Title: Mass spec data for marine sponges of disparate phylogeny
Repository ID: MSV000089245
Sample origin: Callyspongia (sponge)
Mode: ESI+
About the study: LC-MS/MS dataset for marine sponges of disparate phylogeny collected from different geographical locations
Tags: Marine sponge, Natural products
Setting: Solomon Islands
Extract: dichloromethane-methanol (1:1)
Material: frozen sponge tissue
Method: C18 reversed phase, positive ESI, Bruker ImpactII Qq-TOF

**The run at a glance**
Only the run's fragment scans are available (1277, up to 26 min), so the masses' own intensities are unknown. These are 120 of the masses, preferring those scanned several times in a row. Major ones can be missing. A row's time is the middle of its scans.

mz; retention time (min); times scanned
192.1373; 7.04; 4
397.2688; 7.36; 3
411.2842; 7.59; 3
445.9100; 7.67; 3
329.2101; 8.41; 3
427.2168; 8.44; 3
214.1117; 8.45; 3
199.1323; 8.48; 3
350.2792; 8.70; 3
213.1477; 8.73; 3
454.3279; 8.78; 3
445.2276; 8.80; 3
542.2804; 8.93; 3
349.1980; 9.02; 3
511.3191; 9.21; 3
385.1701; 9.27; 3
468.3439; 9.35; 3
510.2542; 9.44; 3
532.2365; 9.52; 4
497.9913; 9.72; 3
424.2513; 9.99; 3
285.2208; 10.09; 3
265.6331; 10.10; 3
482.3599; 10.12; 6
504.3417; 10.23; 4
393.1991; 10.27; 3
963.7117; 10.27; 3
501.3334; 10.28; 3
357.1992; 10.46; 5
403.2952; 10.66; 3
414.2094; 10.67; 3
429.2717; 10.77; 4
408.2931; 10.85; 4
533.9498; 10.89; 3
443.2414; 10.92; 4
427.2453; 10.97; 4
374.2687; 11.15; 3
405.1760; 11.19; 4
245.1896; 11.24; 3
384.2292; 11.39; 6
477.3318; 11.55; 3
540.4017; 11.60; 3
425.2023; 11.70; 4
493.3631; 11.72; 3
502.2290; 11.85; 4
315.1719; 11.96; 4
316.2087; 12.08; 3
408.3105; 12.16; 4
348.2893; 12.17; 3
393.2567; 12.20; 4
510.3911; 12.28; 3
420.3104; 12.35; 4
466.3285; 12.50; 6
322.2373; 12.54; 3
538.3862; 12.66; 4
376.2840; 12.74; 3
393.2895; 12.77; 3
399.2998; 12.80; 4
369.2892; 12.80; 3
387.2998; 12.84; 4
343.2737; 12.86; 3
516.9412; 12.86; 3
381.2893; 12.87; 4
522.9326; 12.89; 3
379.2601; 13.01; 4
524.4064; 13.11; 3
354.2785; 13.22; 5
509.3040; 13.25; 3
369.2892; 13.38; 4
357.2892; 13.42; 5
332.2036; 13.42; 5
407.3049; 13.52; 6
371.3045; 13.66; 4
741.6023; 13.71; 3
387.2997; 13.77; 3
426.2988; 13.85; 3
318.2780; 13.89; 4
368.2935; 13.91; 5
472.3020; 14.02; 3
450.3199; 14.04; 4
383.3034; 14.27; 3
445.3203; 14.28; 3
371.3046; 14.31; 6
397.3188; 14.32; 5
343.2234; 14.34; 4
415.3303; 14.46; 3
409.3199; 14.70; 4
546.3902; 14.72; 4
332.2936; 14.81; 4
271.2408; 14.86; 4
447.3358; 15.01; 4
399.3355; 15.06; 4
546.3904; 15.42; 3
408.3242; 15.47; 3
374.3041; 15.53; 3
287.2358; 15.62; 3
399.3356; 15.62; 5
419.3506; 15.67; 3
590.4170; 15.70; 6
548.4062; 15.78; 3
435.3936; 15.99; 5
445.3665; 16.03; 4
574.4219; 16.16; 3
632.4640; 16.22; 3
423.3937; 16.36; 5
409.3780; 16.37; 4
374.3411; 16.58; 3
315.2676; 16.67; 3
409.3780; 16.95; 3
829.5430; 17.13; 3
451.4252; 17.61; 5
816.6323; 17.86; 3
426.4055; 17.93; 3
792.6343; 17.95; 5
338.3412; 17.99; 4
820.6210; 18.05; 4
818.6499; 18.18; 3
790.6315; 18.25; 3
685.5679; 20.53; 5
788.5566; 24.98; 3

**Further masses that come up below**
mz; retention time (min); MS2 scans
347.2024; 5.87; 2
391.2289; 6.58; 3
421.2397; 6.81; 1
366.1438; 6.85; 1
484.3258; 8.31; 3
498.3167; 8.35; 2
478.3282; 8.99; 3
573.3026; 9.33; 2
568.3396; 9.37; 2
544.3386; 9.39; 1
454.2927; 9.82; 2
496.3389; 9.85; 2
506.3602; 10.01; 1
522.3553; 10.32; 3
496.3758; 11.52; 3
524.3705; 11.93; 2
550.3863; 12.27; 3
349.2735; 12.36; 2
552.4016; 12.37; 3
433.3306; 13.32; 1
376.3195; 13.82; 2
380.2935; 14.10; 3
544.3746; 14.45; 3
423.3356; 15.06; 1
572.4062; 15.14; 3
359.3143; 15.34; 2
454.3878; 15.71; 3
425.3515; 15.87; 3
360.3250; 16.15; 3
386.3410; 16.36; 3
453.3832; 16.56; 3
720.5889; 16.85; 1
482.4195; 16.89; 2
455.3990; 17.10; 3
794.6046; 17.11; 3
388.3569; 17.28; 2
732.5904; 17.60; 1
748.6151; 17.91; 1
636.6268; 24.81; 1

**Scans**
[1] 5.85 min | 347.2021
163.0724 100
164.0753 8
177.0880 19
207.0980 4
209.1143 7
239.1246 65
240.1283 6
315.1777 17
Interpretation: Assigned ions: 177.0880 C7H9N6+, 163.0724 C6H7N6+. Tentatively COCNc1nc(N(COC)COC)nc(N(COC)COC)n1 (C13H26N6O5, [M+H]+).
Chance of each structure for C13H26N6O5 [M+H]+:
COCNc1nc(N(COC)COC)nc(N(COC)COC)n1 (0.69)
other (0.31)

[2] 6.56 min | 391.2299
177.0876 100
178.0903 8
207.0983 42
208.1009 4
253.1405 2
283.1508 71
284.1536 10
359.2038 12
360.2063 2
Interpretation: Assigned ions: 359.2038 C14H27N6O5+, 207.0983 C8H11N6O+, 177.0876 C7H9N6+. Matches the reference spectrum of Hexa(methoxymethyl)melamine. Formula C15H30N6O6, ion [M+H]+, structure COCN(COC)c1nc(N(COC)COC)nc(N(COC)COC)n1. Compound class: Organic nitrogen compounds / Organonitrogen compounds.

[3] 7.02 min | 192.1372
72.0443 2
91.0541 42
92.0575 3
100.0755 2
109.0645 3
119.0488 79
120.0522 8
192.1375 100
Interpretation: Assigned product ions: 119.0488 C8H7O+, 109.0645 C7H9O+, 100.0755 C5H10NO+, 91.0541 C7H7+, 72.0443 C3H6NO+. [M+H]+, C12H17NO, CCN(CC)C(=O)c1cccc(C)c1, DEET [level 2]. Class: Benzene and substituted derivatives.

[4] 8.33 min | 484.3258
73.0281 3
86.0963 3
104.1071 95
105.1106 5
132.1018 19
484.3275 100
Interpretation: Tentatively CCC=CCC=CCC=CCCCCCC(=O)OCC(O)COC(OCC[N+](C)(C)C)C(=O)[O-] or a related isomer (C26H45NO7, [M+H]+).

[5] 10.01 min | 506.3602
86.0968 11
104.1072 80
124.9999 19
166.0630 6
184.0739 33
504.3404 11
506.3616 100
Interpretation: Fragments: 124.9999 C2H6O4P+, 104.1072 C5H14NO+. Lipid LPC O-18:2 (C26H52NO6P, [M+H]+); chains and positions are not fixed.

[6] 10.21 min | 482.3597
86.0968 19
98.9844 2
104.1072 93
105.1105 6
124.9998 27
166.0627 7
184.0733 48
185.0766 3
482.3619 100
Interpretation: Characteristic ions: 184.0733 phosphocholine head group, 104.1072 choline. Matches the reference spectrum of LPC O-16:0: C24H52NO6P, ion [M+H]+. The spectrum gives chain length, not branching or attachment site. (ether lysophosphatidylcholine)

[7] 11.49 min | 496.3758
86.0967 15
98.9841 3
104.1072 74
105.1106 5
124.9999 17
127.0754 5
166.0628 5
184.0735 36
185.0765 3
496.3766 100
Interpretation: Fragment formulas: 184.0735 C5H15NO4P+, 124.9999 C2H6O4P+, 104.1072 C5H14NO+, 86.0967 C5H12N+. Likely the lipid LPC O-17:0 (C25H54NO6P, [M+H]+).

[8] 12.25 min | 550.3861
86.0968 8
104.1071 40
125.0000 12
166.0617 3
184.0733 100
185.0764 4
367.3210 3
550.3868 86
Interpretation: Fragments: 184.0733 C5H15NO4P+, 125.0000 C2H6O4P+, 104.1071 C5H14NO+, 86.0968 C5H12N+. [M+H]+ of LPC 20:1, C28H56NO7P (rule-based lipid annotation).

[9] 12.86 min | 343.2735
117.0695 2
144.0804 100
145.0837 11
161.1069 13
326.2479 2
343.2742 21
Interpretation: Losses: H3N (ammonia) to 326.2479. tryptamine-C12:0, C22H34N2O, [M+H]+, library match (level 2). SMILES CCCCCCCCCCCC(=O)NCCc1c[nH]c2ccccc12 The spectrum does not place double bonds or branches.

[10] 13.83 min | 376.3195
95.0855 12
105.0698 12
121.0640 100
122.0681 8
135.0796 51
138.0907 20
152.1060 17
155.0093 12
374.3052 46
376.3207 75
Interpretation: Peaks explained: 138.0907 C8H12NO+, 135.0796 C9H11O+, 121.0640 C8H9O+. Tentatively N-[2-(4-hydroxyphenyl)ethyl]hexadecanamide, CCCCCCCCCCCCCCCC(=O)NCCc1ccc(O)cc1 or a related isomer (C24H41NO2, [M+H]+).
Chance of each structure for C24H41NO2 [M+H]+:
N-[2-(4-hydroxyphenyl)ethyl]hexadecanamide, CCCCCCCCCCCCCCCC(=O)NCCc1ccc(O)cc1 (0.18)
other (0.82)

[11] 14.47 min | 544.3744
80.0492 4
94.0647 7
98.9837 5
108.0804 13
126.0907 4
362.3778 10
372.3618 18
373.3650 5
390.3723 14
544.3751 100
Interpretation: Assigned ions: 390.3723 C26H48NO+, 372.3618 C26H46N+, 362.3778 C25H48N+, 108.0804 C7H10N+, 98.9837 H4O4P+, 94.0647 C6H8N+. Tentatively the lipid LPE O-24:4 (C29H54NO6P, [M+H]+).

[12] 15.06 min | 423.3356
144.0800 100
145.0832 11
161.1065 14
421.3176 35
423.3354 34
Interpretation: Fragment formulas: 161.1065 C10H13N2+, 144.0800 C10H10N+. Tentatively the lipid FA 18:2 amide of tryptamine (C28H42N2O, [M+H]+).

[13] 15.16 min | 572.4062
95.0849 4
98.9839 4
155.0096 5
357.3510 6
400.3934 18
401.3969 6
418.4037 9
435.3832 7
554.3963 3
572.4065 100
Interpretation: Mass differences fit H2O to 554.3963. Peaks explained: 435.3832 C28H51O3+, 418.4037 C28H52NO+, 400.3934 C28H50N+, 357.3510 C26H45+. Tentatively the lipid LPE O-26:4 (C31H58NO6P, [M+H]+).

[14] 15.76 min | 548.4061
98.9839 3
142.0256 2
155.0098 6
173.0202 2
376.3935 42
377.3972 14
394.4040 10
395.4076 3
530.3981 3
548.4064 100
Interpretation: Likely the lipid LPE O-24:2 (C29H58NO6P, [M+H]+).

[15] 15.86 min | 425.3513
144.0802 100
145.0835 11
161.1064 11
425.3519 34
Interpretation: Peaks explained: 161.1064 C10H13N2+, 144.0802 C10H10N+. Tentatively the lipid FA 18:1 amide of tryptamine (C28H44N2O, [M+H]+).

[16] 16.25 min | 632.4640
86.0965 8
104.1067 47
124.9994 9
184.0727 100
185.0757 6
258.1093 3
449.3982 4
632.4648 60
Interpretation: Fragment formulas: 184.0727 C5H15NO4P+, 124.9994 C2H6O4P+, 104.1067 C5H14NO+, 86.0965 C5H12N+. Likely the lipid LPC 26:2 (C34H66NO7P, [M+H]+).

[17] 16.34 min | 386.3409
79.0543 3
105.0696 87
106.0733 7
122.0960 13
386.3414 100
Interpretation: Fragments: 122.0960 C8H12N+, 105.0696 C8H9+. Tentatively the lipid FA 18:1 amide of phenethylamine (C26H43NO, [M+H]+).

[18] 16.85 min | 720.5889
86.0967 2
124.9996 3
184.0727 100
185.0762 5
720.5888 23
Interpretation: Level 3: PC O-32:0 | C40H82NO7P | [M+H]+.

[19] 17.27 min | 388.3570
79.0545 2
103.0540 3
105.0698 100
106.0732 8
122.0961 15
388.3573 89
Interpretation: Fragment formulas: 122.0961 C8H12N+, 105.0698 C8H9+. Level 2: C26H45NO | [M+H]+ | CCCCCCCCCCCCCCCCCC(=O)NCCc1ccccc1 Branching and double-bond position are not determined by this spectrum.

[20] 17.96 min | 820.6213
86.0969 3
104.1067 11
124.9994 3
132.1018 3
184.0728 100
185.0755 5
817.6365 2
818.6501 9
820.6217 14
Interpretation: Peaks explained: 184.0728 C5H15NO4P+, 104.1067 C5H14NO+. [M+H]+ of PC O-40:6, C48H86NO7P (rule-based lipid annotation). Only the total of carbons and double bonds is known.

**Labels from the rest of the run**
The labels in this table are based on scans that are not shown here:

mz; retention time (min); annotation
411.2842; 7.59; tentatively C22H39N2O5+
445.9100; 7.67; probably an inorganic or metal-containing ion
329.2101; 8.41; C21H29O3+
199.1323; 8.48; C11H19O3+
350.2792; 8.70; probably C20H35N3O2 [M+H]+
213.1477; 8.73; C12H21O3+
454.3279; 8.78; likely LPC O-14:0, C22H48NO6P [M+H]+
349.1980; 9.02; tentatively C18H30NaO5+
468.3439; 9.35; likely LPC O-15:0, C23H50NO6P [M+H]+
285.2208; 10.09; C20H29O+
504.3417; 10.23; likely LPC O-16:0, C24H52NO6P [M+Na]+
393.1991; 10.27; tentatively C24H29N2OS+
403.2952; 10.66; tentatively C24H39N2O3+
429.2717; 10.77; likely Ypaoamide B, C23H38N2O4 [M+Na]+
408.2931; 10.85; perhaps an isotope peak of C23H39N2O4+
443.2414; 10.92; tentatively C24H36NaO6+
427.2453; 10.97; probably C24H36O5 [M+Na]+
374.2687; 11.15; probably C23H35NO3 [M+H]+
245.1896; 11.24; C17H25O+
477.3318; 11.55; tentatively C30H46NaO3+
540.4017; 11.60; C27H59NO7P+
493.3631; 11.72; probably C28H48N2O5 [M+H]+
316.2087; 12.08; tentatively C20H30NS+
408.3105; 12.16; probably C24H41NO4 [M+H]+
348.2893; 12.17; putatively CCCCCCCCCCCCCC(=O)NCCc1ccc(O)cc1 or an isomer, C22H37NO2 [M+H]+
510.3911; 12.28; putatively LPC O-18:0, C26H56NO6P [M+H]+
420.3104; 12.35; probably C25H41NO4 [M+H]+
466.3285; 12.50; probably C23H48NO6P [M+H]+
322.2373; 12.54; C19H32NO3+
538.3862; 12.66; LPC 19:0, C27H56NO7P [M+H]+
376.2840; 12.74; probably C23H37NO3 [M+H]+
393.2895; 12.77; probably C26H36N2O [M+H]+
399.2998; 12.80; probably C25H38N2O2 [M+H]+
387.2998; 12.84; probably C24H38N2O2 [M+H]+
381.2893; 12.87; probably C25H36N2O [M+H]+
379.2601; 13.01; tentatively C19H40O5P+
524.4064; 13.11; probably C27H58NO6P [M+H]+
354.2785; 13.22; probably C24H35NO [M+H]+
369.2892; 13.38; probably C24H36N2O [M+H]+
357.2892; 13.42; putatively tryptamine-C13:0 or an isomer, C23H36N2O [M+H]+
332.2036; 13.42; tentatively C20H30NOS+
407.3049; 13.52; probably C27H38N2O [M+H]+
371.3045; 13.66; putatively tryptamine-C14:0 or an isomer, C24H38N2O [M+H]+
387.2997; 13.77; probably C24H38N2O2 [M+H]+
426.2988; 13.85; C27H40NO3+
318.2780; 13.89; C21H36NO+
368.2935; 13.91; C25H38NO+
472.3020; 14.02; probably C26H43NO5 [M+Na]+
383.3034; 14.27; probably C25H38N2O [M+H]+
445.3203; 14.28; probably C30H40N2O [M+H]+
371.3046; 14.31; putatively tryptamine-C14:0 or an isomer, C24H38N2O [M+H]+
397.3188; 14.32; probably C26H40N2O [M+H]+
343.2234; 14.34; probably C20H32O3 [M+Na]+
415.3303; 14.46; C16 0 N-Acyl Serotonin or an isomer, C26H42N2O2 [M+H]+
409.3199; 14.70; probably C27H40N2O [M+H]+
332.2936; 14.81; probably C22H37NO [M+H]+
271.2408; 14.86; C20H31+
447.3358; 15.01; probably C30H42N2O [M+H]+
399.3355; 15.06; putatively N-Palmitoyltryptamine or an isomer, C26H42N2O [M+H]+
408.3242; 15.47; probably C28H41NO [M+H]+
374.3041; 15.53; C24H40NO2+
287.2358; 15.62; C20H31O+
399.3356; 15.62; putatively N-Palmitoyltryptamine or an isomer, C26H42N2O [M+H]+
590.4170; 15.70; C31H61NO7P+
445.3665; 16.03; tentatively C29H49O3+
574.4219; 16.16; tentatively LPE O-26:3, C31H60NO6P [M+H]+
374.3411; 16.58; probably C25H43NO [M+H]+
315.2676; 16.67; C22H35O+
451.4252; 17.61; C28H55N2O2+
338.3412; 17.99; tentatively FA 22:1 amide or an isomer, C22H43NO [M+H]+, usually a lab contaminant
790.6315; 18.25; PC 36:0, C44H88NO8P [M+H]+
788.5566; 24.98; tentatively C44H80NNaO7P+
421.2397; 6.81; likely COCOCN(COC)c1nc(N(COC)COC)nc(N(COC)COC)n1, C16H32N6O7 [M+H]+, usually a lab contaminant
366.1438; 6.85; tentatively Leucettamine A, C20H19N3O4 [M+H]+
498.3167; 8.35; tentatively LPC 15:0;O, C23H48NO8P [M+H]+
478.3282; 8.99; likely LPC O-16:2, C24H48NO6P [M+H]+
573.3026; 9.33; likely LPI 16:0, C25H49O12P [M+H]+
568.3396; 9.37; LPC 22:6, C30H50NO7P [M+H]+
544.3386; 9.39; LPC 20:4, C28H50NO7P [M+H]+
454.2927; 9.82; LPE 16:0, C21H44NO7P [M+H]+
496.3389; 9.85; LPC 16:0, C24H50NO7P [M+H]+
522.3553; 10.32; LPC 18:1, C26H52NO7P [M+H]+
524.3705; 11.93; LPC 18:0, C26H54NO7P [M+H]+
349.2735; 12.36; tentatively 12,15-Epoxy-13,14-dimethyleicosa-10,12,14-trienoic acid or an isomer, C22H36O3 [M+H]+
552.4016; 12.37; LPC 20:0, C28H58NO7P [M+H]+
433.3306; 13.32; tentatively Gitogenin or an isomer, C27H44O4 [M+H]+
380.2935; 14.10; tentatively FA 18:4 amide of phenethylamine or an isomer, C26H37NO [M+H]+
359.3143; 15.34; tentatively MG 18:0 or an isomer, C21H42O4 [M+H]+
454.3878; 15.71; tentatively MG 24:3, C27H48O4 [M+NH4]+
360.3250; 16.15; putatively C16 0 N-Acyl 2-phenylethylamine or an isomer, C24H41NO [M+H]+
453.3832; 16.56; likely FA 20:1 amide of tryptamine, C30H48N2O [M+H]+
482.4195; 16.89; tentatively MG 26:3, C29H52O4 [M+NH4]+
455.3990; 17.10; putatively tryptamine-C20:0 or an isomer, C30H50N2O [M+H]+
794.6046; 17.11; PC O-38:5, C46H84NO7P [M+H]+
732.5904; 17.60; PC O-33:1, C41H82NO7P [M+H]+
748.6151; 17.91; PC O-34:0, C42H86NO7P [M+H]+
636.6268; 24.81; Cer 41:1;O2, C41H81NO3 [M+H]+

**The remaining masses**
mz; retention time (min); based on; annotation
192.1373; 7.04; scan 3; putatively DEET, C12H17NO [M+H]+
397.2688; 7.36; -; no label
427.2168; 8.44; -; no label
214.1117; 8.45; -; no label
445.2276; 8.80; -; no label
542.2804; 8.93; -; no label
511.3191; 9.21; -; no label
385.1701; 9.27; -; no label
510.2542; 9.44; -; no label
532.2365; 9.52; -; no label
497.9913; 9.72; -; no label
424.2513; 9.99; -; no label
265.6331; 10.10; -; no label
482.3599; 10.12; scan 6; putatively LPC O-16:0, C24H52NO6P [M+H]+
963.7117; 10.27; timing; probably [2M+H]+ of the molecule that gives 504.3417 (likely LPC O-16:0)
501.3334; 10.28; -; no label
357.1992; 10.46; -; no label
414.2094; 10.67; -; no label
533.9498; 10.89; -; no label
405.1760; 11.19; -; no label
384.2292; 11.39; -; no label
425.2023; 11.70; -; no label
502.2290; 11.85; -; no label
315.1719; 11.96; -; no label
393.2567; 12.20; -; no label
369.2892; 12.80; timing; probably [M+H-H2O]+ of the molecule that gives 387.2998 (C24H38N2O2)
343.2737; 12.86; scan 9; putatively tryptamine-C12:0 or an isomer, C22H34N2O [M+H]+
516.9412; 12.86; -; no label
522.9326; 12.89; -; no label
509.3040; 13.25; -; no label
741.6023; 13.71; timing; probably [2M+H]+ of the molecule that gives 371.3045 (putatively tryptamine-C14:0 or an isomer)
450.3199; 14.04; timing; probably [M+H]+ of the molecule that gives 472.3020 (C26H43NO5)
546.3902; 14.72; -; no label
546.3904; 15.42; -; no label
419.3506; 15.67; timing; probably [M+H-H2O]+ of the molecule that gives 454.3878 (tentatively MG 24:3)
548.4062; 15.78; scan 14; likely LPE O-24:2, C29H58NO6P [M+H]+
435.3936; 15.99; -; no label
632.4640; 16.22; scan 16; likely LPC 26:2, C34H66NO7P [M+H]+
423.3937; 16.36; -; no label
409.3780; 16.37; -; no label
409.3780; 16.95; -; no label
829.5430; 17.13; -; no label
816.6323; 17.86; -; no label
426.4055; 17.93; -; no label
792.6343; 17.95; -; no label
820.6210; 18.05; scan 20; PC O-40:6, C48H86NO7P [M+H]+
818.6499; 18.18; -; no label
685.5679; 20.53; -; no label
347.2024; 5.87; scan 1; tentatively COCNc1nc(N(COC)COC)nc(N(COC)COC)n1, C13H26N6O5 [M+H]+, usually a lab contaminant
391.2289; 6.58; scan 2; putatively Hexa(methoxymethyl)melamine, C15H30N6O6 [M+H]+, usually a lab contaminant
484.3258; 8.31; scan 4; tentatively CCC=CCC=CCC=CCCCCCC(=O)OCC(O)COC(OCC[N+](C)(C)C)C(=O)[O-] or an isomer, C26H45NO7 [M+H]+
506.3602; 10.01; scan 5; LPC O-18:2, C26H52NO6P [M+H]+
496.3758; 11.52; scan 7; likely LPC O-17:0, C25H54NO6P [M+H]+
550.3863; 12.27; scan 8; LPC 20:1, C28H56NO7P [M+H]+
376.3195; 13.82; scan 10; tentatively N-[2-(4-hydroxyphenyl)ethyl]hexadecanamide or an isomer, C24H41NO2 [M+H]+
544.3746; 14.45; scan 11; tentatively LPE O-24:4, C29H54NO6P [M+H]+
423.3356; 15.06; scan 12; tentatively FA 18:2 amide of tryptamine, C28H42N2O [M+H]+
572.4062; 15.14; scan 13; tentatively LPE O-26:4, C31H58NO6P [M+H]+
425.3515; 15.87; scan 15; tentatively FA 18:1 amide of tryptamine, C28H44N2O [M+H]+
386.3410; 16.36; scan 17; tentatively FA 18:1 amide of phenethylamine, C26H43NO [M+H]+
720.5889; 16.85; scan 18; PC O-32:0, C40H82NO7P [M+H]+
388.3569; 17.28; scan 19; putatively CCCCCCCCCCCCCCCCCC(=O)NCCc1ccccc1 or an isomer, C26H45NO [M+H]+

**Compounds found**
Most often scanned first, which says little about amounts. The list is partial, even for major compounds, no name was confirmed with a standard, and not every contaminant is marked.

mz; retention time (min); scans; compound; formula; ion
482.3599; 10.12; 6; putatively LPC O-16:0; C24H52NO6P; [M+H]+
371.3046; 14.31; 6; putatively tryptamine-C14:0 or an isomer; C24H38N2O; [M+H]+
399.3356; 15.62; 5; putatively N-Palmitoyltryptamine or an isomer; C26H42N2O; [M+H]+
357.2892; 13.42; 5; putatively tryptamine-C13:0 or an isomer; C23H36N2O; [M+H]+
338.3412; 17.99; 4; tentatively FA 22:1 amide or an isomer, usually a lab contaminant; C22H43NO; [M+H]+
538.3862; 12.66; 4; LPC 19:0; C27H56NO7P; [M+H]+
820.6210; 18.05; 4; PC O-40:6; C48H86NO7P; [M+H]+
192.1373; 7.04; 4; putatively DEET; C12H17NO; [M+H]+
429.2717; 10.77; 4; likely Ypaoamide B; C23H38N2O4; [M+Na]+
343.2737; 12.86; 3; putatively tryptamine-C12:0 or an isomer; C22H34N2O; [M+H]+
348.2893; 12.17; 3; putatively CCCCCCCCCCCCCC(=O)NCCc1ccc(O)cc1 or an isomer; C22H37NO2; [M+H]+
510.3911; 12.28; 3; putatively LPC O-18:0; C26H56NO6P; [M+H]+
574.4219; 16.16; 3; tentatively LPE O-26:3; C31H60NO6P; [M+H]+
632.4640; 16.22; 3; likely LPC 26:2; C34H66NO7P; [M+H]+
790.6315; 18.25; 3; PC 36:0; C44H88NO8P; [M+H]+
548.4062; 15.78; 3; likely LPE O-24:2; C29H58NO6P; [M+H]+
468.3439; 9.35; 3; likely LPC O-15:0; C23H50NO6P; [M+H]+
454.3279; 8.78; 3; likely LPC O-14:0; C22H48NO6P; [M+H]+
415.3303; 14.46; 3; C16 0 N-Acyl Serotonin or an isomer; C26H42N2O2; [M+H]+
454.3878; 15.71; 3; tentatively MG 24:3; C27H48O4; [M+NH4]+
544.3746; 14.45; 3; tentatively LPE O-24:4; C29H54NO6P; [M+H]+
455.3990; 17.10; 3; putatively tryptamine-C20:0 or an isomer; C30H50N2O; [M+H]+
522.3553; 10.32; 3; LPC 18:1; C26H52NO7P; [M+H]+
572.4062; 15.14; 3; tentatively LPE O-26:4; C31H58NO6P; [M+H]+
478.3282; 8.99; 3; likely LPC O-16:2; C24H48NO6P; [M+H]+
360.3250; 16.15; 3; putatively C16 0 N-Acyl 2-phenylethylamine or an isomer; C24H41NO; [M+H]+
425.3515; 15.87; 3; tentatively FA 18:1 amide of tryptamine; C28H44N2O; [M+H]+
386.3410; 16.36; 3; tentatively FA 18:1 amide of phenethylamine; C26H43NO; [M+H]+
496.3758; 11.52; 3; likely LPC O-17:0; C25H54NO6P; [M+H]+
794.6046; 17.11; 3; PC O-38:5; C46H84NO7P; [M+H]+
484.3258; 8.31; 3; tentatively CCC=CCC=CCC=CCCCCCC(=O)OCC(O)COC(OCC[N+](C)(C)C)C(=O)[O-] or an isomer; C26H45NO7; [M+H]+
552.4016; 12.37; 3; LPC 20:0; C28H58NO7P; [M+H]+
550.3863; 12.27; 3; LPC 20:1; C28H56NO7P; [M+H]+
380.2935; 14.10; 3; tentatively FA 18:4 amide of phenethylamine or an isomer; C26H37NO; [M+H]+
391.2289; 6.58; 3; putatively Hexa(methoxymethyl)melamine, usually a lab contaminant; C15H30N6O6; [M+H]+
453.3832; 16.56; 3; likely FA 20:1 amide of tryptamine; C30H48N2O; [M+H]+
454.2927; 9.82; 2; LPE 16:0; C21H44NO7P; [M+H]+
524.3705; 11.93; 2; LPC 18:0; C26H54NO7P; [M+H]+
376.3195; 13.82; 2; tentatively N-[2-(4-hydroxyphenyl)ethyl]hexadecanamide or an isomer; C24H41NO2; [M+H]+
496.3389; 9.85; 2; LPC 16:0; C24H50NO7P; [M+H]+
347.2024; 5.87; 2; tentatively COCNc1nc(N(COC)COC)nc(N(COC)COC)n1, usually a lab contaminant; C13H26N6O5; [M+H]+
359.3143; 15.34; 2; tentatively MG 18:0 or an isomer; C21H42O4; [M+H]+
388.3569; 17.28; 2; putatively CCCCCCCCCCCCCCCCCC(=O)NCCc1ccccc1 or an isomer; C26H45NO; [M+H]+
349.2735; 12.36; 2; tentatively 12,15-Epoxy-13,14-dimethyleicosa-10,12,14-trienoic acid or an isomer; C22H36O3; [M+H]+
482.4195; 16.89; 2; tentatively MG 26:3; C29H52O4; [M+NH4]+
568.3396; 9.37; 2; LPC 22:6; C30H50NO7P; [M+H]+
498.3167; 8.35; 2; tentatively LPC 15:0;O; C23H48NO8P; [M+H]+
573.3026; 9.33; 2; likely LPI 16:0; C25H49O12P; [M+H]+
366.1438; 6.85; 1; tentatively Leucettamine A; C20H19N3O4; [M+H]+
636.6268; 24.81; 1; Cer 41:1;O2; C41H81NO3; [M+H]+
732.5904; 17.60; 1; PC O-33:1; C41H82NO7P; [M+H]+
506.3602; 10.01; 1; LPC O-18:2; C26H52NO6P; [M+H]+
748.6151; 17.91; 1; PC O-34:0; C42H86NO7P; [M+H]+
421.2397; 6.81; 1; likely COCOCN(COC)c1nc(N(COC)COC)nc(N(COC)COC)n1, usually a lab contaminant; C16H32N6O7; [M+H]+
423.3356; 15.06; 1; tentatively FA 18:2 amide of tryptamine; C28H42N2O; [M+H]+
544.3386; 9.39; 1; LPC 20:4; C28H50NO7P; [M+H]+
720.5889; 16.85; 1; PC O-32:0; C40H82NO7P; [M+H]+
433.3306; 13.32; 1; tentatively Gitogenin or an isomer; C27H44O4; [M+H]+